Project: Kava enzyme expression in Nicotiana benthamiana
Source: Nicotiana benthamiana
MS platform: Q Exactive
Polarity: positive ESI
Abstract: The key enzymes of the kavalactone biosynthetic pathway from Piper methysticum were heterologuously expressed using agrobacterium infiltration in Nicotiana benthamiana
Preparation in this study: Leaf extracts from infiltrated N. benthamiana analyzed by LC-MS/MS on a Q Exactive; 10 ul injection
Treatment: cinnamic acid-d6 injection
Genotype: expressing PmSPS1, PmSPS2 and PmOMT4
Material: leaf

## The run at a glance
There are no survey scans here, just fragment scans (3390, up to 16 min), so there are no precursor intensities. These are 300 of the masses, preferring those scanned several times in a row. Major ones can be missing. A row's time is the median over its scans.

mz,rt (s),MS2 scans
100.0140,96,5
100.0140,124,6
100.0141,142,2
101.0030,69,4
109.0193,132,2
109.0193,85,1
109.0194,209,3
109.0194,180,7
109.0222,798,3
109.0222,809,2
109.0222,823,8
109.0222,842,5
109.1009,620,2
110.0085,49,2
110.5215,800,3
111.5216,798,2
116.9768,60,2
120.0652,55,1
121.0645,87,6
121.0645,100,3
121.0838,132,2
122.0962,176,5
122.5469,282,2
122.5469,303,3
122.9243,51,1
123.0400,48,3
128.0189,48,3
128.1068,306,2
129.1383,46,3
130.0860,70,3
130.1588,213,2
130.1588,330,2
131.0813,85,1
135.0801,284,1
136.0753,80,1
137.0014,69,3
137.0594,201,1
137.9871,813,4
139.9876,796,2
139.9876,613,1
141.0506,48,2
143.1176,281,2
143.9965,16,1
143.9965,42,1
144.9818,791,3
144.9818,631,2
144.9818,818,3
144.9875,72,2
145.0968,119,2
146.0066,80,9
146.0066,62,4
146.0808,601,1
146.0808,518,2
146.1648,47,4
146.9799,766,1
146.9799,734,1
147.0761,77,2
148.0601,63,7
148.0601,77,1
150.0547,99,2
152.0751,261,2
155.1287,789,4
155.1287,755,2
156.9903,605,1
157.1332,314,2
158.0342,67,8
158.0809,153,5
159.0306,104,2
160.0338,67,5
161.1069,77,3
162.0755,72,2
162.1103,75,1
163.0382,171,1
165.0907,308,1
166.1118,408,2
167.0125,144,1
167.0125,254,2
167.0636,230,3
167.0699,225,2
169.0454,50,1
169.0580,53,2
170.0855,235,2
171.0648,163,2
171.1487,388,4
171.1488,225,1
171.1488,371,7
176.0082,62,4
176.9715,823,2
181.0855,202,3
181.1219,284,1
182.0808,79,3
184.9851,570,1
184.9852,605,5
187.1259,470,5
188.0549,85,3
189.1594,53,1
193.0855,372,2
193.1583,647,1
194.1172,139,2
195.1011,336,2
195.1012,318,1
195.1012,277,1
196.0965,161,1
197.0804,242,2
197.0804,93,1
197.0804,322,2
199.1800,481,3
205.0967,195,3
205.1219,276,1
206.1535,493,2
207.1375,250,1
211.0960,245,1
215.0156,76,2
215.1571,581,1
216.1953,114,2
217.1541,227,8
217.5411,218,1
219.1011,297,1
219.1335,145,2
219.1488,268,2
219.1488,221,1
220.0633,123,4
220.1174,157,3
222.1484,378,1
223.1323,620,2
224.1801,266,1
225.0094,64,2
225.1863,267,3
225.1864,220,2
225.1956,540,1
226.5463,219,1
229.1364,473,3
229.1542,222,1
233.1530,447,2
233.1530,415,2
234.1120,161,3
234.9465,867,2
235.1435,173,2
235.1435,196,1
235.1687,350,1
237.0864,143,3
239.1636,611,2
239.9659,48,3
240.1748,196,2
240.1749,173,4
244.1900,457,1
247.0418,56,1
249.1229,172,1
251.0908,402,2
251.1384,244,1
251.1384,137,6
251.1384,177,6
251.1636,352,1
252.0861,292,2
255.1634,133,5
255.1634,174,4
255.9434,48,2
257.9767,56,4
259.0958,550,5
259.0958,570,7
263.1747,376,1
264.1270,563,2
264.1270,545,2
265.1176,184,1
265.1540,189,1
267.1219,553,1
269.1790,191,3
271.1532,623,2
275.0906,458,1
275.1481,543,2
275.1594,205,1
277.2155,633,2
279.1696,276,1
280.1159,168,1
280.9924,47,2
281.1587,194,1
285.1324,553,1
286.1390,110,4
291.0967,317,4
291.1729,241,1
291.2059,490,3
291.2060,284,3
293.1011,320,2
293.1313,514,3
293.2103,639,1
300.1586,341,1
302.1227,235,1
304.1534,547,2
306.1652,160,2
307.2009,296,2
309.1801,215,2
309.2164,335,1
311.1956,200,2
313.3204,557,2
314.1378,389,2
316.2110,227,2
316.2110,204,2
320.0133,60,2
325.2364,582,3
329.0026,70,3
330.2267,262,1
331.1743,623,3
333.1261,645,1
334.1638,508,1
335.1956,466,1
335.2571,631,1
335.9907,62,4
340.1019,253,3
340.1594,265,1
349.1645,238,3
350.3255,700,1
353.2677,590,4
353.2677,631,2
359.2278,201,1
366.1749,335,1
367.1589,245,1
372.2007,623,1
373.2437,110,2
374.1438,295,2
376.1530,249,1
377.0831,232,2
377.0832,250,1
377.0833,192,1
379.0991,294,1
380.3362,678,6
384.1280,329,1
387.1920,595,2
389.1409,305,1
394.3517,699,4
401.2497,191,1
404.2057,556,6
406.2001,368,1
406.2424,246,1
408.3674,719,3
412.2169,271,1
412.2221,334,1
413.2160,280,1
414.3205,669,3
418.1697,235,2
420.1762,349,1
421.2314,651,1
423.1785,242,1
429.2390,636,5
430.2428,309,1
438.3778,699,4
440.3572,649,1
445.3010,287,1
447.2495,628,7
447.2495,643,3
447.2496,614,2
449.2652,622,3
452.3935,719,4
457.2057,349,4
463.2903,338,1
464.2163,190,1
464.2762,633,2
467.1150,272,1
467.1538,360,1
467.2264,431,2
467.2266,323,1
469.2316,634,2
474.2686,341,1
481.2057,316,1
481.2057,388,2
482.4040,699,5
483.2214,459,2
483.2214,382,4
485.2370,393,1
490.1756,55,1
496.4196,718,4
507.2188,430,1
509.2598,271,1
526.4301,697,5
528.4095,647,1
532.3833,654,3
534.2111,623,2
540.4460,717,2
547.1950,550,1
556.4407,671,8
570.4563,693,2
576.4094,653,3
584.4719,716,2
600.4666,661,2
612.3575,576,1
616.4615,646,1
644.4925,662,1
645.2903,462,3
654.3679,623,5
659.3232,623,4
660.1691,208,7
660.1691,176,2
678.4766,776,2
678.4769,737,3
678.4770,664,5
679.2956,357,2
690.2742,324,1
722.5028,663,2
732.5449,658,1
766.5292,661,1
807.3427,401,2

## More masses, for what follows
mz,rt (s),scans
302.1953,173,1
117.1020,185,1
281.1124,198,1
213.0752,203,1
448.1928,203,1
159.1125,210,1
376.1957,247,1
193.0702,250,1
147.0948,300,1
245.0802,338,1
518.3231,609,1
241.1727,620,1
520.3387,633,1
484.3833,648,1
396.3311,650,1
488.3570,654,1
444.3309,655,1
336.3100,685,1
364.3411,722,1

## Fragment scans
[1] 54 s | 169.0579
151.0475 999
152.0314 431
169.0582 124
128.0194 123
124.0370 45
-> Glutamine, NC(=O)CCC(N)C(=O)O; C5H10N2O3, [M+Na]+. No standard was run. Confidence 0.93. Class: Carboxylic acids and derivatives.
Chance of each structure for C5H10N2O3 [M+Na]+:
Glutamine, NC(=O)CCC(N)C(=O)O, p=93%
none of these, p=7%
Fragment ions:
124.0370 C4H7NNaO2+ (loss of CH3NO)
151.0475 C5H8N2NaO2+ (loss of H2O)
152.0314 C5H7NNaO3+ (loss of NH3)
169.0582 C5H10N2NaO3+ precursor

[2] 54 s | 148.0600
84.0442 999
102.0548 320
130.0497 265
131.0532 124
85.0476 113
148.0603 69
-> C5H9NO4, seen as [M+H]+. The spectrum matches glutamic acid, NC(CCC(=O)O)C(=O)O (MSI level 2). (Organic acids and derivatives / Carboxylic acids and derivatives).
Fragment ions:
84.0442 C4H6NO+ (loss of CH2O2 + H2O)
102.0548 C4H8NO2+ (loss of CH2O2)
130.0497 C5H8NO3+ (loss of H2O)
148.0603 C5H10NO4+ precursor

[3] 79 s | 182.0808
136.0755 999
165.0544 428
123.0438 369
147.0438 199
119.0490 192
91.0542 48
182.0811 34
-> C9H11NO3, seen as [M+H]+. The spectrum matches Tyrosine, NC(Cc1ccc(O)cc1)C(=O)O (MSI level 2). (Organic acids and derivatives / Carboxylic acids and derivatives).
Fragment ions:
91.0542 C7H7+ (loss of C2H5NO3)
119.0490 C8H7O+ (loss of CH5NO2)
123.0438 C7H7O2+ (loss of C2H5NO)
136.0755 C8H10NO+ (loss of CH2O2)
147.0438 C9H7O2+ (loss of H2O + NH3)
165.0544 C9H9O3+ (loss of NH3)
182.0811 C9H12NO3+ precursor

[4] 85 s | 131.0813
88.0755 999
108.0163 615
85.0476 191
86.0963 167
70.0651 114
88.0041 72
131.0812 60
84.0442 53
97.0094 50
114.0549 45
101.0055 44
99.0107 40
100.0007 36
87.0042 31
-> Likely morpholine-4-carboxamide, NC(=O)N1CCOCC1 (C5H10N2O2, [M+H]+). Confidence 0.71. Class: Oxazinanes.
Chance of each structure for C5H10N2O2 [M+H]+:
morpholine-4-carboxamide, NC(=O)N1CCOCC1, p=71%
4-(hydroxymethyl)-5-methylimidazolidin-2-one, CC1NC(=O)NC1CO, p=4%
none of these, p=25%
Fragment ions:
70.0651 C4H8N+ (loss of CH3NO2)
84.0442 C4H6NO+ (loss of CH5NO)
88.0755 C4H10NO+ (loss of HNCO)
114.0549 C5H8NO2+ (loss of NH3)
131.0812 C5H11N2O2+ precursor

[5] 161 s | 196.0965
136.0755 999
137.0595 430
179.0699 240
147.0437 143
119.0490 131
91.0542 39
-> C10H13NO3, seen as [M+H]+. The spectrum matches Tyrosine methyl ester, COC(=O)C(N)Cc1ccc(O)cc1 (MSI level 2).
Fragment ions:
91.0542 C7H7+ benzyl/tropylium
119.0490 C8H7O+ (loss of C2H7NO2)
136.0755 C8H10NO+ tyrosine immonium
137.0595 C8H9O2+ (loss of C2H5NO)
147.0437 C9H7O2+
179.0699 C10H11O3+ (loss of NH3)

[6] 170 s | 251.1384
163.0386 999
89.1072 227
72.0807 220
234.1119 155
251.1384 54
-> C13H18N2O3, [M+H]+: Caffeoyl putrescin or an isomer (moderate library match). NCCCCNC(=O)C=Cc1ccc(O)c(O)c1. Belongs to Phenylpropanoids and polyketides > Cinnamic acids and derivatives.
Fragment ions:
72.0807 C4H10N+
89.1072 C4H13N2+
163.0386 C9H7O3+ (loss of C4H12N2)
234.1119 C13H16NO3+ (loss of NH3)
251.1384 C13H19N2O3+ precursor

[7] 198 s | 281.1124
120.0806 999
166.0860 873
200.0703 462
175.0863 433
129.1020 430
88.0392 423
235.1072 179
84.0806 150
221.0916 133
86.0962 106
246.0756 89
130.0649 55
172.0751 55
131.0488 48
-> Asp-Phe, C13H16N2O5, [M+H]+, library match (level 2). SMILES NC(CC(=O)O)C(=O)NC(Cc1ccccc1)C(=O)O. Class: Carboxylic acids and derivatives.
Fragment ions:
88.0392 C3H6NO2+
120.0806 C8H10N+ phenylalanine immonium
130.0649 C9H8N+
131.0488 C9H7O+
166.0860 C9H12NO2+
172.0751 C11H10NO+
175.0863 C10H11N2O+
200.0703 C12H10NO2+
221.0916 C11H13N2O3+ (loss of C2H4O2)
235.1072 C12H15N2O3+ (loss of CH2O2)
246.0756 C13H12NO4+ (loss of H2O + NH3)

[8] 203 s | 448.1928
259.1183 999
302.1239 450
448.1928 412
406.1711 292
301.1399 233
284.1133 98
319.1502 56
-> Tentatively NC1=NC2NCC(CNc3ccc(C(=O)NC(CCC(=O)O)C(=O)O)cc3)NC2C(=O)N1 (C19H25N7O6, [M+H]+). Confidence 0.60.
Chance of each structure for C19H25N7O6 [M+H]+:
NC1=NC2NCC(CNc3ccc(C(=O)NC(CCC(=O)O)C(=O)O)cc3)NC2C(=O)N1, p=60%
none of these, p=40%
Fragment ions:
259.1183 C13H15N4O2+
301.1399 C14H17N6O2+
302.1239 C14H16N5O3+
319.1502 C14H19N6O3+
406.1711 C18H24N5O6+ (loss of CH2N2)
448.1928 C19H26N7O6+ precursor

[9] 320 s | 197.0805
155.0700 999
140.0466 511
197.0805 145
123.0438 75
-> Tentatively 3',5'-Dimethoxy-4'-hydroxyacetophenone, COc1cc(C(C)=O)cc(OC)c1O or a related isomer (C10H12O4, [M+H]+). Confidence 0.65. Class: Organooxygen compounds.
Chance of each structure for C10H12O4 [M+H]+:
3',5'-Dimethoxy-4'-hydroxyacetophenone, COc1cc(C(C)=O)cc(OC)c1O, p=28%
1-(3-hydroxy-4,5-dimethoxyphenyl)ethanone, COc1cc(C(C)=O)cc(O)c1OC, p=3%
none of these, p=69%
Fragment ions:
123.0438 C7H7O2+ (loss of C3H6O2)
140.0466 C7H8O3+•
155.0700 C8H11O3+ (loss of C2H2O)
197.0805 C10H13O4+ precursor

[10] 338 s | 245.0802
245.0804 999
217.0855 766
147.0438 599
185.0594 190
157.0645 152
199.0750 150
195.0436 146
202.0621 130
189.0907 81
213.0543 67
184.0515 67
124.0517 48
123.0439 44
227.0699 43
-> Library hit: 6-[2-(4-Hydroxyphenyl)ethenyl]-4-methoxypyran-2-one; C14H12O4; [M+H]+; COc1cc(C=Cc2ccc(O)cc2)oc(=O)c1. Class: Kavalactones.
Fragment ions:
123.0439 C7H7O2+
147.0438 C9H7O2+ (loss of C5H6O2)
157.0645 C11H9O+ (loss of C3H4O3)
185.0594 C12H9O2+ (loss of C2H4O2)
189.0907 C12H13O2+ (loss of C2O2)
195.0436 C13H7O2+
199.0750 C13H11O2+ (loss of CH2O2)
202.0621 C12H10O3+•
213.0543 C13H9O3+ (loss of CH4O)
217.0855 C13H13O3+ (loss of CO)
227.0699 C14H11O3+ (loss of H2O)
245.0804 C14H13O4+ precursor

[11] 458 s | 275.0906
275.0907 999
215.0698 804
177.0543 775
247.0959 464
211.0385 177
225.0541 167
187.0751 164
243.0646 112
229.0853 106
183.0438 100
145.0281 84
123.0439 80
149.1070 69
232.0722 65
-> Tentatively 11-Hydroxyyangonin, COc1cc(C=Cc2ccc(OC)c(O)c2)oc(=O)c1 or a related isomer (C15H14O5, [M+H]+). Confidence 0.52.
Chance of each structure for C15H14O5 [M+H]+:
11-Hydroxyyangonin, COc1cc(C=Cc2ccc(OC)c(O)c2)oc(=O)c1, p=6%
11-Methoxynoryangonin, COc1cc(C=Cc2ccc(O)c(OC)c2)oc(=O)c1, p=6%
none of these, p=88%
Fragment ions:
123.0439 C7H7O2+
145.0281 C9H5O2+
177.0543 C10H9O3+ (loss of C5H6O2)
183.0438 C12H7O2+ (loss of C3H8O3)
187.0751 C12H11O2+ (loss of C3H4O3)
211.0385 C13H7O3+
215.0698 C13H11O3+ (loss of C2H4O2)
225.0541 C14H9O3+
229.0853 C14H13O3+ (loss of CH2O2)
243.0646 C14H11O4+ (loss of CH4O)
247.0959 C14H15O4+ (loss of CO)
275.0907 C15H15O5+ precursor

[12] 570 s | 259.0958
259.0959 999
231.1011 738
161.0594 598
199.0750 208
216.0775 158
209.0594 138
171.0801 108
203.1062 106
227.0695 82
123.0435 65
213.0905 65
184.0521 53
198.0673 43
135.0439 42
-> Level 2: Yangonin | C15H14O4 | [M+H]+ | COc1ccc(C=Cc2cc(OC)cc(=O)o2)cc1.
Fragment ions:
123.0435 C7H7O2+
135.0439 C8H7O2+
161.0594 C10H9O2+ (loss of C5H6O2)
171.0801 C12H11O+ (loss of C3H4O3)
199.0750 C13H11O2+ (loss of C2H4O2)
203.1062 C13H15O2+ (loss of C2O2)
209.0594 C14H9O2+
213.0905 C14H13O2+ (loss of CH2O2)
216.0775 C13H12O3+•
227.0695 C14H11O3+ (loss of CH4O)
231.1011 C14H15O3+ (loss of CO)
259.0959 C15H15O4+ precursor

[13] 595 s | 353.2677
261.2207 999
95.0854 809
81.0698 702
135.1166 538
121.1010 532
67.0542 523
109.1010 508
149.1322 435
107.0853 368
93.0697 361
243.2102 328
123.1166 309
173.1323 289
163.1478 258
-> Lipid MG 18:3 (C21H36O4, [M+H]+); chains and positions are not fixed. Confidence 0.93.
Fragment ions:
67.0542 C5H7+
81.0698 C6H9+
93.0697 C7H9+
95.0854 C7H11+
107.0853 C8H11+
109.1010 C8H13+
121.1010 C9H13+
123.1166 C9H15+
135.1166 C10H15+
149.1322 C11H17+
163.1478 C12H19+
173.1323 C13H17+
243.2102 C18H27+
261.2207 C18H29O+ (loss of C3H8O3)

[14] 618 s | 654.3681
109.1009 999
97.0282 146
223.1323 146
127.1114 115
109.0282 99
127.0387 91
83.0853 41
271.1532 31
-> Tentatively CCC(C)CCCC(=O)OC1C(OC2(CO)OC(COC(C)=O)C(O)C2O)OC(CO)C(O)C1OC(=O)CCCC(C)CC or a related isomer (C30H52O14, [M+NH4]+). Confidence 0.52. Class: Saccharolipids.
Chance of each structure for C30H52O14 [M+NH4]+:
CCC(C)CCCC(=O)OC1C(OC2(CO)OC(COC(C)=O)C(O)C2O)OC(CO)C(O)C1OC(=O)CCCC(C)CC, p=13%
none of these, p=87%
Fragment ions:
83.0853 C6H11+
97.0282 C5H5O2+
109.0282 C6H5O2+
109.1009 C8H13+
127.0387 C6H7O3+
127.1114 C8H15O+
223.1323 C13H19O3+

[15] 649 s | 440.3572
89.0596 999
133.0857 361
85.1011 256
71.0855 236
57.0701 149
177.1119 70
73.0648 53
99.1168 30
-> Tentatively CCCCCCCCCCOCCOCCOCCOCCOCCOCCO or a related isomer (C22H46O7, [M+NH4]+). Confidence 0.64.
Fragment ions:
57.0701 C4H9+
71.0855 C5H11+
73.0648 C4H9O+
85.1011 C6H13+
89.0596 C4H9O2+
133.0857 C6H13O3+
177.1119 C8H17O4+

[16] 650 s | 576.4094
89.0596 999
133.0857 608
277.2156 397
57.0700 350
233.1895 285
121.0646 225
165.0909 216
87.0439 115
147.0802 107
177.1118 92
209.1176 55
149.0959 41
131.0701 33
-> Tentatively Anapoe-X-114, CC(C)(C)CC(C)(C)c1ccc(OCCOCCOCCOCCOCCOCCOCCOCCO)cc1 (C30H54O9, [M+NH4]+). Confidence 0.53.
Chance of each structure for C30H54O9 [M+NH4]+:
Anapoe-X-114, CC(C)(C)CC(C)(C)c1ccc(OCCOCCOCCOCCOCCOCCOCCOCCO)cc1, p=53%
CCCCCCCCc1ccc(OCCOCCOCCOCCOCCOCCOCCOCCO)cc1, p=11%
none of these, p=36%
Fragment ions:
57.0700 C4H9+
87.0439 C4H7O2+
89.0596 C4H9O2+
121.0646 C8H9O+
133.0857 C6H13O3+
147.0802 C10H11O+
149.0959 C10H13O+
165.0909 C10H13O2+
177.1118 C8H17O4+
209.1176 C12H17O3+
233.1895 C16H25O+
277.2156 C18H29O2+

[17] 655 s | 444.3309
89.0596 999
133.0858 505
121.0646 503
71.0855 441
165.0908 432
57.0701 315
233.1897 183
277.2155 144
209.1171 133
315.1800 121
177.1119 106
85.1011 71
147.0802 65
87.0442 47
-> Likely CC(C)(C)CC(C)(C)c1ccc(OCCOCCOCCOCCOCCO)cc1 (C24H42O6, [M+NH4]+). Confidence 0.75.
Chance of each structure for C24H42O6 [M+NH4]+:
CC(C)(C)CC(C)(C)c1ccc(OCCOCCOCCOCCOCCO)cc1, p=75%
none of these, p=25%
Fragment ions:
57.0701 C4H9+
71.0855 C5H11+
85.1011 C6H13+
87.0442 C4H7O2+
121.0646 C8H9O+
147.0802 C10H11O+
165.0908 C10H13O2+
209.1171 C12H17O3+
233.1897 C16H25O+
315.1800 C16H27O6+

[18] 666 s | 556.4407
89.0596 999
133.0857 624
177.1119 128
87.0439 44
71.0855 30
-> [M+NH4]+ of C28H58O9; probably Octaethylene glycol monododecyl ether, CCCCCCCCCCCCOCCOCCOCCOCCOCCOCCOCCOCCO or a near isomer. Confidence 0.71. Class: Organooxygen compounds.
Fragment ions:
87.0439 C4H7O2+
89.0596 C4H9O2+
133.0857 C6H13O3+
177.1119 C8H17O4+

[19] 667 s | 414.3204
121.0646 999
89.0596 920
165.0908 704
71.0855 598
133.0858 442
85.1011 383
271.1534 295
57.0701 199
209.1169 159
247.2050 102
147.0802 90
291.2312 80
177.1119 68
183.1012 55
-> Tentatively nonoxynol 4, CCCCCCCCCc1ccc(OCCOCCOCCOCCO)cc1 or a related isomer (C23H40O5, [M+NH4]+). Confidence 0.51.
Fragment ions:
57.0701 C4H9+
71.0855 C5H11+
85.1011 C6H13+
121.0646 C8H9O+
147.0802 C10H11O+
165.0908 C10H13O2+
183.1012 C10H15O3+
209.1169 C12H17O3+
271.1534 C14H23O5+

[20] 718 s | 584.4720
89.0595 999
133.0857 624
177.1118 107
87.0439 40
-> Tentatively CCCCCCCCCCCCCCOCCOCCOCCOCCOCCOCCOCCOCCO or a related isomer (C30H62O9, [M+NH4]+). Confidence 0.60. Class: Organooxygen compounds.
Fragment ions:
89.0595 C4H9O2+
133.0857 C6H13O3+
177.1118 C8H17O4+

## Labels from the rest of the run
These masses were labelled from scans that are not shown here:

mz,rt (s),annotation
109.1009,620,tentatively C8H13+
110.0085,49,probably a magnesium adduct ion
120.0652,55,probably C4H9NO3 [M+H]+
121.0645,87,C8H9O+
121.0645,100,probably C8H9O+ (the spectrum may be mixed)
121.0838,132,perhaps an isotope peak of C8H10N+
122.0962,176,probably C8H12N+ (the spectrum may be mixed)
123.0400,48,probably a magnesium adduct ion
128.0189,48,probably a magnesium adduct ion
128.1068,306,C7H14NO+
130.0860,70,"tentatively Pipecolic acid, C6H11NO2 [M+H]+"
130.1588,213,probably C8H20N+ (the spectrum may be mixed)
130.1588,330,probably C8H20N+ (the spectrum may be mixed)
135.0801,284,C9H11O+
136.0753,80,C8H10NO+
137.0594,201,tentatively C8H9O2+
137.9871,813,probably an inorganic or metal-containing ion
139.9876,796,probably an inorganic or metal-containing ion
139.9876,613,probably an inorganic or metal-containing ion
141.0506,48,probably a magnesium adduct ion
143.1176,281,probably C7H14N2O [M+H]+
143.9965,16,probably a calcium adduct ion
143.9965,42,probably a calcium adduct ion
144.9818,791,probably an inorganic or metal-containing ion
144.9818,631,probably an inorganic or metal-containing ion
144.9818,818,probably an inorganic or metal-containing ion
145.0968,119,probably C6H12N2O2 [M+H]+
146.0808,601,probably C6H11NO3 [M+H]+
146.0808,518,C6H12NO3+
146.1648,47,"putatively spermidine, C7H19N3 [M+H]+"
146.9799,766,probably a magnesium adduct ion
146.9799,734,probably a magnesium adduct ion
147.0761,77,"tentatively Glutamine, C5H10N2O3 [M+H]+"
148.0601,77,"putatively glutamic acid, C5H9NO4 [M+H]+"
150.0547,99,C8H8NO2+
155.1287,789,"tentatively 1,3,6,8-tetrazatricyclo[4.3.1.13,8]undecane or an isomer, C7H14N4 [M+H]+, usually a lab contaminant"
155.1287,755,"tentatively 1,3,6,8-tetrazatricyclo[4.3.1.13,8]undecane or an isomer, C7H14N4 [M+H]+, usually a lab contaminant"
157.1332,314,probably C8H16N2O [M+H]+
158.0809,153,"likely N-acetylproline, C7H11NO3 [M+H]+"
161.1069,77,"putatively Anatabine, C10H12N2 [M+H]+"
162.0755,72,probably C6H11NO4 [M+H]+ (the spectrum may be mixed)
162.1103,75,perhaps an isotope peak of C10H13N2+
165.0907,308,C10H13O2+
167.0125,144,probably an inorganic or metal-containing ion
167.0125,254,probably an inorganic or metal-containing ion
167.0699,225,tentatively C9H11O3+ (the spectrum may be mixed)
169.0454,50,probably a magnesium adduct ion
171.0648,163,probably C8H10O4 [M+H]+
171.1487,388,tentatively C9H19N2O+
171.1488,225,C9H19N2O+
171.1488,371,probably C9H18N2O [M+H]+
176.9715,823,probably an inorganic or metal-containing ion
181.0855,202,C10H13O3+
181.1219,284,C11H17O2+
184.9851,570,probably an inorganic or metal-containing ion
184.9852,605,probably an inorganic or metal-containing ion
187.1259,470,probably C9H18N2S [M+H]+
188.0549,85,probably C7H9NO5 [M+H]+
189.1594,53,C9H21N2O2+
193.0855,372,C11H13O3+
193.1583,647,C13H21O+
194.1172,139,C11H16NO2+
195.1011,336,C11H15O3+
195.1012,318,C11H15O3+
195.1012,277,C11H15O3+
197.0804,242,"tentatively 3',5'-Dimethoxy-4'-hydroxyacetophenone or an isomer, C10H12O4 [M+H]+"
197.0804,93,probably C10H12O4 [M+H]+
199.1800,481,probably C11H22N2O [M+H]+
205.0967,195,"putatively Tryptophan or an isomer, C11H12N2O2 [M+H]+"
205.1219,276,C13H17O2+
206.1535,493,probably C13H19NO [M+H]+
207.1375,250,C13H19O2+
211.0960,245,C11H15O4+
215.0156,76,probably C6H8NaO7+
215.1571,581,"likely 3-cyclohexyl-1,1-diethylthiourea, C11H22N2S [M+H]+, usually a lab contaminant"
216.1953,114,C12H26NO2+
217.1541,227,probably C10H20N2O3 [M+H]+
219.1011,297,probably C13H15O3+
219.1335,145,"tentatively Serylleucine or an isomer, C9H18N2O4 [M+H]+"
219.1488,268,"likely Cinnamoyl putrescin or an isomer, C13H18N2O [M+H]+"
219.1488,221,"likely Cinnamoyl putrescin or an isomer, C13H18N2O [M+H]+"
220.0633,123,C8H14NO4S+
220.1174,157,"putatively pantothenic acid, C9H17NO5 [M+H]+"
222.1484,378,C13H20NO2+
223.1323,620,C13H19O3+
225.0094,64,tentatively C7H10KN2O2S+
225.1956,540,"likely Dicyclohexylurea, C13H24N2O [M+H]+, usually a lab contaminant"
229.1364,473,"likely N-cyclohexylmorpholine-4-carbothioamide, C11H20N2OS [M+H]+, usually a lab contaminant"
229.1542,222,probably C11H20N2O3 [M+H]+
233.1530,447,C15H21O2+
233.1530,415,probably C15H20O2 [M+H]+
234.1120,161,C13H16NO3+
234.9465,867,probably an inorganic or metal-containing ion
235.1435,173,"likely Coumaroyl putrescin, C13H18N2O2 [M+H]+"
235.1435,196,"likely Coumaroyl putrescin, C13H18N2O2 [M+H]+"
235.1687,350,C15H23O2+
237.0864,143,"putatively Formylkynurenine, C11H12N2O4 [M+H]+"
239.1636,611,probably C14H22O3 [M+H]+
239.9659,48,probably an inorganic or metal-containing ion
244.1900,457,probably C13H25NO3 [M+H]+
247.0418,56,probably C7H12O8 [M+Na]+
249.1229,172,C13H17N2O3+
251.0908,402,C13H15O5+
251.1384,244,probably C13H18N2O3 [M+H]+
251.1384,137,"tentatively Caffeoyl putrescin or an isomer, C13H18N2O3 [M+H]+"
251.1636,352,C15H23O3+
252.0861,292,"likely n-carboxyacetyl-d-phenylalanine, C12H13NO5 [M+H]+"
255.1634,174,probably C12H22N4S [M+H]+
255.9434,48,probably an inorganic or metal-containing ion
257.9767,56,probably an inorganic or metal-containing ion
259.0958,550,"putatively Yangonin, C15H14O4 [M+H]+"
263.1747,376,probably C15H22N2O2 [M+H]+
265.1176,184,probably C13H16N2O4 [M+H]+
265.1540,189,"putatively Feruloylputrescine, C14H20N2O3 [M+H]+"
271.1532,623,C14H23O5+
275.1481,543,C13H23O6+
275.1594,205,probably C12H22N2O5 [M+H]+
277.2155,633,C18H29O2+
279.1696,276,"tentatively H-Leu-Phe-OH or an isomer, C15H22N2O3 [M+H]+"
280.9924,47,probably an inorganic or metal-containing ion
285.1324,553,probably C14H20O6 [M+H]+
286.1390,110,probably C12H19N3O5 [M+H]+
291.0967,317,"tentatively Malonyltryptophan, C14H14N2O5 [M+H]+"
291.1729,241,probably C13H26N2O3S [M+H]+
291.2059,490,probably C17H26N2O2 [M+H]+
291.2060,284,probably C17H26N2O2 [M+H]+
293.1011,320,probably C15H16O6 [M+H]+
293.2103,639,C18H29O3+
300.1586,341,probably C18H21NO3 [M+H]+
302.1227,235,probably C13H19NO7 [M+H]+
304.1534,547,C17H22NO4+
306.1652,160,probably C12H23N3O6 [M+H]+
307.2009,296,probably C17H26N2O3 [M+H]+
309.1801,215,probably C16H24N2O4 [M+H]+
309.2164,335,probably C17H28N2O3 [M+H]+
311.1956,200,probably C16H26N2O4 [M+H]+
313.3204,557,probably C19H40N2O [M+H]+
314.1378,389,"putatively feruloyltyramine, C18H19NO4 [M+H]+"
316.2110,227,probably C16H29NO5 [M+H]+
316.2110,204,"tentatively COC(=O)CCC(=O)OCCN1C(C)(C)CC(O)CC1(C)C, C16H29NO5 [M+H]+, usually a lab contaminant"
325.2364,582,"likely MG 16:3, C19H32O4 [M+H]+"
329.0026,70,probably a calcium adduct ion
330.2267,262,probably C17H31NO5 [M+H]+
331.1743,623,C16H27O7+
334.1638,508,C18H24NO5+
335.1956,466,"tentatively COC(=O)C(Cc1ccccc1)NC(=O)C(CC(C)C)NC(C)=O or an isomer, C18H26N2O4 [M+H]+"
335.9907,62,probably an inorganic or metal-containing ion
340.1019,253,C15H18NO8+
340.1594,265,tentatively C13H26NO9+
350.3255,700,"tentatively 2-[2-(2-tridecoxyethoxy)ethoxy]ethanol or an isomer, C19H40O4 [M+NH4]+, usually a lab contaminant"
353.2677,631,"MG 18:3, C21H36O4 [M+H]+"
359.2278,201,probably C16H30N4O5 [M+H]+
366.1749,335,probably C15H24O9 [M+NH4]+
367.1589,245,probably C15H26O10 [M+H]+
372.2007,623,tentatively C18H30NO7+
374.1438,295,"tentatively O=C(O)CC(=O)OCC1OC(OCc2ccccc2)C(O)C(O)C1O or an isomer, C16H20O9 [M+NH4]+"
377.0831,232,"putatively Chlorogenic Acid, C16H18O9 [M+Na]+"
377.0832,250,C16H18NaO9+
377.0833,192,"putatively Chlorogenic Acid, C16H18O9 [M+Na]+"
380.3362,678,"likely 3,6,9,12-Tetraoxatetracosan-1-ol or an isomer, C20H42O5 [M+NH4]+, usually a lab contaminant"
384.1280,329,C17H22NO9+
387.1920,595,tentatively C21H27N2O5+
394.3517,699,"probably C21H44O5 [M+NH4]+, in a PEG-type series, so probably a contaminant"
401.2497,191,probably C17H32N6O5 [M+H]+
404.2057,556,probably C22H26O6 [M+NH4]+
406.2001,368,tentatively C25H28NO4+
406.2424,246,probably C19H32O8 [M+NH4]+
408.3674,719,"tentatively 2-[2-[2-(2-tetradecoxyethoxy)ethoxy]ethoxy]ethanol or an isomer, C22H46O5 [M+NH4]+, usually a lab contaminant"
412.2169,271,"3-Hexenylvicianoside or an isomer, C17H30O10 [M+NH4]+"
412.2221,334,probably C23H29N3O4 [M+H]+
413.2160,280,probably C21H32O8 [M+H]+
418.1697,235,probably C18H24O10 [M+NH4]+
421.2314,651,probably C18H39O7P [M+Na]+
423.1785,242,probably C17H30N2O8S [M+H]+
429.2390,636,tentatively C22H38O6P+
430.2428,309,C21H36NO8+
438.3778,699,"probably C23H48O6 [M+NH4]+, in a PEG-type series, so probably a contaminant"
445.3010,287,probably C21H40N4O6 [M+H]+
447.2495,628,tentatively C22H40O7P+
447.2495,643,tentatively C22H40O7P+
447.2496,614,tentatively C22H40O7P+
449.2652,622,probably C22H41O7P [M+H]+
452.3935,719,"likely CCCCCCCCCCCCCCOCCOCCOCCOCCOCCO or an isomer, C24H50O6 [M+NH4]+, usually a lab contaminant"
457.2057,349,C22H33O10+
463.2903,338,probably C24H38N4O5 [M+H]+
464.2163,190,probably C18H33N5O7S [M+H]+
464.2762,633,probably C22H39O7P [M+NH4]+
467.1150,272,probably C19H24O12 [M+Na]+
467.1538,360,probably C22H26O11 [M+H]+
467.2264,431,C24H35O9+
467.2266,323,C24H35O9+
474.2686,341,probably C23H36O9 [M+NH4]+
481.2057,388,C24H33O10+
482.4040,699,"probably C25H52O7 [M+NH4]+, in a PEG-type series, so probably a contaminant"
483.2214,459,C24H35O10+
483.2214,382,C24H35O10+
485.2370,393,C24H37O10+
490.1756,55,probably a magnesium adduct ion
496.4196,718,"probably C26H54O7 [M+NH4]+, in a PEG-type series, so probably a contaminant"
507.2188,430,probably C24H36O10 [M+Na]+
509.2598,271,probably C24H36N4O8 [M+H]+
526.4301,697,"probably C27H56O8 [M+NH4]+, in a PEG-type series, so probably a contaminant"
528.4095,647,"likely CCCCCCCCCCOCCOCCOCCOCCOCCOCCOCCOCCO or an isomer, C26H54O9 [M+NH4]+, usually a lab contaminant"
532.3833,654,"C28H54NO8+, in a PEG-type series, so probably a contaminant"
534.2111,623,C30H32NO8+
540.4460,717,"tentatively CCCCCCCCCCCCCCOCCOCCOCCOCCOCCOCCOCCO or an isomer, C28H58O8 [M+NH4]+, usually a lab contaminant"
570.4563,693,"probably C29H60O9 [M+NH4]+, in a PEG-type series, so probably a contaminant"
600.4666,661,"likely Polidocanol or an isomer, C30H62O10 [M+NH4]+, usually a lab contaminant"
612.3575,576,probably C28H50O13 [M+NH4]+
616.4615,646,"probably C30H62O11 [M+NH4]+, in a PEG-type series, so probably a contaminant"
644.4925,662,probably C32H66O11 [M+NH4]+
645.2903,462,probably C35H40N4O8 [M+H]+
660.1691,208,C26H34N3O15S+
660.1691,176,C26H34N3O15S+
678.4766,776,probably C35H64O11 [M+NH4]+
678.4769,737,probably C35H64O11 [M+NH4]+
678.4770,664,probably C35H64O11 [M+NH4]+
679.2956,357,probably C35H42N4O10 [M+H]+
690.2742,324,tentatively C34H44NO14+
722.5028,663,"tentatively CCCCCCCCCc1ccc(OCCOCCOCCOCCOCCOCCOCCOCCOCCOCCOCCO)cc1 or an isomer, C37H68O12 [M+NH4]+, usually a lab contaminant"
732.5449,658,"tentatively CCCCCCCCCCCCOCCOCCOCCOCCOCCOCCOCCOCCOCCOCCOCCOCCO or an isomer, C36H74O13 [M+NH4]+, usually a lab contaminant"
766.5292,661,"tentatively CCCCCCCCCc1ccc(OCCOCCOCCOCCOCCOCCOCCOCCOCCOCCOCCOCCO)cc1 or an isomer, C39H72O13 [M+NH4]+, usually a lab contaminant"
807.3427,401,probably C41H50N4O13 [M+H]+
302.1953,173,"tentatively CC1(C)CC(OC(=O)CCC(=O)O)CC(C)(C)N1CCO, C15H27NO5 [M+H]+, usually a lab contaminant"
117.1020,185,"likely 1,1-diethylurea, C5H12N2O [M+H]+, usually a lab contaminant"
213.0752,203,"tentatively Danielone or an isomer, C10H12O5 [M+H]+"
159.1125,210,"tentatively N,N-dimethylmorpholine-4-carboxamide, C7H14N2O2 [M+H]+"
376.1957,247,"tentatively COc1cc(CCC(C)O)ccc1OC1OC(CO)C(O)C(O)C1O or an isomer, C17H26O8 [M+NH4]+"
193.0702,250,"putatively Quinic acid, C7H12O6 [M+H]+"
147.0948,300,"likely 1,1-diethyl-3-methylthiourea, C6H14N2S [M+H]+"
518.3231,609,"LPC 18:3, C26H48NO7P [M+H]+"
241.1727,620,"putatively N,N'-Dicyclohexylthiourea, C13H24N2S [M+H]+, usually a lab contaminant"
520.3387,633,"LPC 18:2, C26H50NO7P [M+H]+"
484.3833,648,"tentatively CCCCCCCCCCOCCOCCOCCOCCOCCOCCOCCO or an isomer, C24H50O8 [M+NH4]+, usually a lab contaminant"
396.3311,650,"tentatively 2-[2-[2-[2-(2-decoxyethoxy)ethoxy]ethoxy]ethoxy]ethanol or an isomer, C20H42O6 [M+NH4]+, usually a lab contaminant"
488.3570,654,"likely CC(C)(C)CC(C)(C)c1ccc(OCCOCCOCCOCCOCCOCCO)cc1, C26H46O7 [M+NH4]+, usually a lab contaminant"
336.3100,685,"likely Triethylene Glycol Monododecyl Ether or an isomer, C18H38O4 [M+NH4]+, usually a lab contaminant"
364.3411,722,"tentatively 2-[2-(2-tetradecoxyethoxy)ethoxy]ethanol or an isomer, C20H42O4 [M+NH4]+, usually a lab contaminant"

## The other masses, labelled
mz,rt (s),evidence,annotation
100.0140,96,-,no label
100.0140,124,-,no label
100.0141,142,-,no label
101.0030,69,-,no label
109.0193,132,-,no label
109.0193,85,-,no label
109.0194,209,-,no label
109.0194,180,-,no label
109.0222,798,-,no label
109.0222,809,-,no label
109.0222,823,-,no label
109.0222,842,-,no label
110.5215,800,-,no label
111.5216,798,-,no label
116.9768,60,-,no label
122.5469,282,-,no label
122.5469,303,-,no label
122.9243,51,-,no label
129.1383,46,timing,probably [M+H-NH3]+ of the molecule that gives 146.1648 (putatively spermidine)
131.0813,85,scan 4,"likely morpholine-4-carboxamide, C5H10N2O2 [M+H]+"
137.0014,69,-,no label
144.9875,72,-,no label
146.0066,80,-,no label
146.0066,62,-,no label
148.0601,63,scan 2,"putatively glutamic acid, C5H9NO4 [M+H]+"
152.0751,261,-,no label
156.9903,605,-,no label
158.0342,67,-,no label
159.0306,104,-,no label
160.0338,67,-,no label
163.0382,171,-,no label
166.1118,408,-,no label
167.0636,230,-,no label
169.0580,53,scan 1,"Glutamine, C5H10N2O3 [M+Na]+"
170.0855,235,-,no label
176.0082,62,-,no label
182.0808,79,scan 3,"putatively Tyrosine, C9H11NO3 [M+H]+"
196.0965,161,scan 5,"putatively Tyrosine methyl ester, C10H13NO3 [M+H]+"
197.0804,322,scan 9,"tentatively 3',5'-Dimethoxy-4'-hydroxyacetophenone or an isomer, C10H12O4 [M+H]+"
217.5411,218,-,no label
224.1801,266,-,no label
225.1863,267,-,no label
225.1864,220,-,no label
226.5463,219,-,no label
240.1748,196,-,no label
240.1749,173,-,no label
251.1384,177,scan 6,"tentatively Caffeoyl putrescin or an isomer, C13H18N2O3 [M+H]+"
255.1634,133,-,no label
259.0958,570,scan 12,"putatively Yangonin, C15H14O4 [M+H]+"
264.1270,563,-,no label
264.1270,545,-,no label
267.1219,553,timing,probably [M+H-H2O]+ of the molecule that gives 285.1324 (C14H20O6)
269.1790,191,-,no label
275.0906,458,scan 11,"tentatively 11-Hydroxyyangonin or an isomer, C15H14O5 [M+H]+"
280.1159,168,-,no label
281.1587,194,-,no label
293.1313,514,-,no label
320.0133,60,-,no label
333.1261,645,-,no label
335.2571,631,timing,probably [M+H-H2O]+ of the molecule that gives 353.2677 (MG 18:3)
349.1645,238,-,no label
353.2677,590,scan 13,"MG 18:3, C21H36O4 [M+H]+"
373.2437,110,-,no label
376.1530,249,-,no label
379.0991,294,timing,probably [M+Na]+ of the molecule that gives 374.1438 (tentatively O=C(O)CC(=O)OCC1OC(OCc2ccccc2)C(O)C(O)C1O or an isomer)
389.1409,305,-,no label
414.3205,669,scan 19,"tentatively nonoxynol 4 or an isomer, C23H40O5 [M+NH4]+, usually a lab contaminant"
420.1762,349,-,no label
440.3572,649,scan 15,"tentatively CCCCCCCCCCOCCOCCOCCOCCOCCOCCO or an isomer, C22H46O7 [M+NH4]+, usually a lab contaminant"
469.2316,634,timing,probably [M+Na]+ of the molecule that gives 464.2762 (C22H39O7P)
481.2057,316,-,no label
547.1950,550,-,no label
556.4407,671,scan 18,"likely Octaethylene glycol monododecyl ether or an isomer, C28H58O9 [M+NH4]+, usually a lab contaminant"
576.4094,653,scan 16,"tentatively Anapoe-X-114, C30H54O9 [M+NH4]+, usually a lab contaminant"
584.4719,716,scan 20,"tentatively CCCCCCCCCCCCCCOCCOCCOCCOCCOCCOCCOCCOCCO or an isomer, C30H62O9 [M+NH4]+, usually a lab contaminant"
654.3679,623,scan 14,"tentatively CCC(C)CCCC(=O)OC1C(OC2(CO)OC(COC(C)=O)C(O)C2O)OC(CO)C(O)C1OC(=O)CCCC(C)CC or an isomer, C30H52O14 [M+NH4]+"
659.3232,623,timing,probably [M+Na]+ of the molecule that gives 654.3679 (C30H52O14)
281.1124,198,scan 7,"putatively Asp-Phe, C13H16N2O5 [M+H]+"
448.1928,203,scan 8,"tentatively NC1=NC2NCC(CNc3ccc(C(=O)NC(CCC(=O)O)C(=O)O)cc3)NC2C(=O)N1, C19H25N7O6 [M+H]+"
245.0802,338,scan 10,"putatively 6-[2-(4-Hydroxyphenyl)ethenyl]-4-methoxypyran-2-one, C14H12O4 [M+H]+"
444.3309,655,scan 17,"likely CC(C)(C)CC(C)(C)c1ccc(OCCOCCOCCOCCOCCO)cc1, C24H42O6 [M+NH4]+, usually a lab contaminant"

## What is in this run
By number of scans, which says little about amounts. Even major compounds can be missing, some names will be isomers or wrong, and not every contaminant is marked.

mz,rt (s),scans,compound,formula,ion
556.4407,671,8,"likely Octaethylene glycol monododecyl ether or an isomer, usually a lab contaminant",C28H58O9,[M+NH4]+
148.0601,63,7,putatively glutamic acid,C5H9NO4,[M+H]+
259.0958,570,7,putatively Yangonin,C15H14O4,[M+H]+
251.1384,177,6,tentatively Caffeoyl putrescin or an isomer,C13H18N2O3,[M+H]+
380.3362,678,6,"likely 3,6,9,12-Tetraoxatetracosan-1-ol or an isomer, usually a lab contaminant",C20H42O5,[M+NH4]+
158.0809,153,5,likely N-acetylproline,C7H11NO3,[M+H]+
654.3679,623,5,tentatively CCC(C)CCCC(=O)OC1C(OC2(CO)OC(COC(C)=O)C(O)C2O)OC(CO)C(O)C1OC(=O)CCCC(C)CC or an isomer,C30H52O14,[M+NH4]+
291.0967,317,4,tentatively Malonyltryptophan,C14H14N2O5,[M+H]+
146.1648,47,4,putatively spermidine,C7H19N3,[M+H]+
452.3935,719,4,"likely CCCCCCCCCCCCCCOCCOCCOCCOCCOCCO or an isomer, usually a lab contaminant",C24H50O6,[M+NH4]+
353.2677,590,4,MG 18:3,C21H36O4,[M+H]+
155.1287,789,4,"tentatively 1,3,6,8-tetrazatricyclo[4.3.1.13,8]undecane or an isomer, usually a lab contaminant",C7H14N4,[M+H]+
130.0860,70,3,tentatively Pipecolic acid,C6H11NO2,[M+H]+
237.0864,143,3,putatively Formylkynurenine,C11H12N2O4,[M+H]+
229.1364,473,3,"likely N-cyclohexylmorpholine-4-carbothioamide, usually a lab contaminant",C11H20N2OS,[M+H]+
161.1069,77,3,putatively Anatabine,C10H12N2,[M+H]+
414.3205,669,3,"tentatively nonoxynol 4 or an isomer, usually a lab contaminant",C23H40O5,[M+NH4]+
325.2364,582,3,likely MG 16:3,C19H32O4,[M+H]+
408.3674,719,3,"tentatively 2-[2-[2-(2-tetradecoxyethoxy)ethoxy]ethoxy]ethanol or an isomer, usually a lab contaminant",C22H46O5,[M+NH4]+
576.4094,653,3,"tentatively Anapoe-X-114, usually a lab contaminant",C30H54O9,[M+NH4]+
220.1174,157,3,putatively pantothenic acid,C9H17NO5,[M+H]+
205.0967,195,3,putatively Tryptophan or an isomer,C11H12N2O2,[M+H]+
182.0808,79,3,putatively Tyrosine,C9H11NO3,[M+H]+
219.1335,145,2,tentatively Serylleucine or an isomer,C9H18N2O4,[M+H]+
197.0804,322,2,"tentatively 3',5'-Dimethoxy-4'-hydroxyacetophenone or an isomer",C10H12O4,[M+H]+
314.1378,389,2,putatively feruloyltyramine,C18H19NO4,[M+H]+
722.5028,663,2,"tentatively CCCCCCCCCc1ccc(OCCOCCOCCOCCOCCOCCOCCOCCOCCOCCOCCO)cc1 or an isomer, usually a lab contaminant",C37H68O12,[M+NH4]+
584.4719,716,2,"tentatively CCCCCCCCCCCCCCOCCOCCOCCOCCOCCOCCOCCOCCO or an isomer, usually a lab contaminant",C30H62O9,[M+NH4]+
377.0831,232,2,putatively Chlorogenic Acid,C16H18O9,[M+Na]+
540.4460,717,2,"tentatively CCCCCCCCCCCCCCOCCOCCOCCOCCOCCOCCOCCO or an isomer, usually a lab contaminant",C28H58O8,[M+NH4]+
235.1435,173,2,likely Coumaroyl putrescin,C13H18N2O2,[M+H]+
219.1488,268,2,likely Cinnamoyl putrescin or an isomer,C13H18N2O,[M+H]+
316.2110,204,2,"tentatively COC(=O)CCC(=O)OCCN1C(C)(C)CC(O)CC1(C)C, usually a lab contaminant",C16H29NO5,[M+H]+
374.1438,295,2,tentatively O=C(O)CC(=O)OCC1OC(OCc2ccccc2)C(O)C(O)C1O or an isomer,C16H20O9,[M+NH4]+
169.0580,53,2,Glutamine,C5H10N2O3,[M+Na]+
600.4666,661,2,"likely Polidocanol or an isomer, usually a lab contaminant",C30H62O10,[M+NH4]+
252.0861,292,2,likely n-carboxyacetyl-d-phenylalanine,C12H13NO5,[M+H]+
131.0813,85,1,likely morpholine-4-carboxamide,C5H10N2O2,[M+H]+
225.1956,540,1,"likely Dicyclohexylurea, usually a lab contaminant",C13H24N2O,[M+H]+
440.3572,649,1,"tentatively CCCCCCCCCCOCCOCCOCCOCCOCCOCCO or an isomer, usually a lab contaminant",C22H46O7,[M+NH4]+
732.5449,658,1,"tentatively CCCCCCCCCCCCOCCOCCOCCOCCOCCOCCOCCOCCOCCOCCOCCOCCO or an isomer, usually a lab contaminant",C36H74O13,[M+NH4]+
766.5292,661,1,"tentatively CCCCCCCCCc1ccc(OCCOCCOCCOCCOCCOCCOCCOCCOCCOCCOCCOCCO)cc1 or an isomer, usually a lab contaminant",C39H72O13,[M+NH4]+
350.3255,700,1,"tentatively 2-[2-(2-tridecoxyethoxy)ethoxy]ethanol or an isomer, usually a lab contaminant",C19H40O4,[M+NH4]+
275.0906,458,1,tentatively 11-Hydroxyyangonin or an isomer,C15H14O5,[M+H]+
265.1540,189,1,putatively Feruloylputrescine,C14H20N2O3,[M+H]+
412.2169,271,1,3-Hexenylvicianoside or an isomer,C17H30O10,[M+NH4]+
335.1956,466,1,tentatively COC(=O)C(Cc1ccccc1)NC(=O)C(CC(C)C)NC(C)=O or an isomer,C18H26N2O4,[M+H]+
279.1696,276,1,tentatively H-Leu-Phe-OH or an isomer,C15H22N2O3,[M+H]+
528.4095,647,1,"likely CCCCCCCCCCOCCOCCOCCOCCOCCOCCOCCOCCO or an isomer, usually a lab contaminant",C26H54O9,[M+NH4]+
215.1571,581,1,"likely 3-cyclohexyl-1,1-diethylthiourea, usually a lab contaminant",C11H22N2S,[M+H]+
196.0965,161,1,putatively Tyrosine methyl ester,C10H13NO3,[M+H]+
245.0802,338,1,putatively 6-[2-(4-Hydroxyphenyl)ethenyl]-4-methoxypyran-2-one,C14H12O4,[M+H]+
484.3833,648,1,"tentatively CCCCCCCCCCOCCOCCOCCOCCOCCOCCOCCO or an isomer, usually a lab contaminant",C24H50O8,[M+NH4]+
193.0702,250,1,putatively Quinic acid,C7H12O6,[M+H]+
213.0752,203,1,tentatively Danielone or an isomer,C10H12O5,[M+H]+
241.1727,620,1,"putatively N,N'-Dicyclohexylthiourea, usually a lab contaminant",C13H24N2S,[M+H]+
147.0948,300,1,"likely 1,1-diethyl-3-methylthiourea",C6H14N2S,[M+H]+
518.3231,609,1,LPC 18:3,C26H48NO7P,[M+H]+
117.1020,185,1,"likely 1,1-diethylurea, usually a lab contaminant",C5H12N2O,[M+H]+
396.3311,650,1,"tentatively 2-[2-[2-[2-(2-decoxyethoxy)ethoxy]ethoxy]ethoxy]ethanol or an isomer, usually a lab contaminant",C20H42O6,[M+NH4]+
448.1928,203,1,tentatively NC1=NC2NCC(CNc3ccc(C(=O)NC(CCC(=O)O)C(=O)O)cc3)NC2C(=O)N1,C19H25N7O6,[M+H]+
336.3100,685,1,"likely Triethylene Glycol Monododecyl Ether or an isomer, usually a lab contaminant",C18H38O4,[M+NH4]+
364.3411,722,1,"tentatively 2-[2-(2-tetradecoxyethoxy)ethoxy]ethanol or an isomer, usually a lab contaminant",C20H42O4,[M+NH4]+
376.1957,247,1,tentatively COc1cc(CCC(C)O)ccc1OC1OC(CO)C(O)C(O)C1O or an isomer,C17H26O8,[M+NH4]+
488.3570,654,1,"likely CC(C)(C)CC(C)(C)c1ccc(OCCOCCOCCOCCOCCOCCO)cc1, usually a lab contaminant",C26H46O7,[M+NH4]+
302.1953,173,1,"tentatively CC1(C)CC(OC(=O)CCC(=O)O)CC(C)(C)N1CCO, usually a lab contaminant",C15H27NO5,[M+H]+
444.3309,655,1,"likely CC(C)(C)CC(C)(C)c1ccc(OCCOCCOCCOCCOCCO)cc1, usually a lab contaminant",C24H42O6,[M+NH4]+
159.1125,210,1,"tentatively N,N-dimethylmorpholine-4-carboxamide",C7H14N2O2,[M+H]+
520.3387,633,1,LPC 18:2,C26H50NO7P,[M+H]+
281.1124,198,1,putatively Asp-Phe,C13H16N2O5,[M+H]+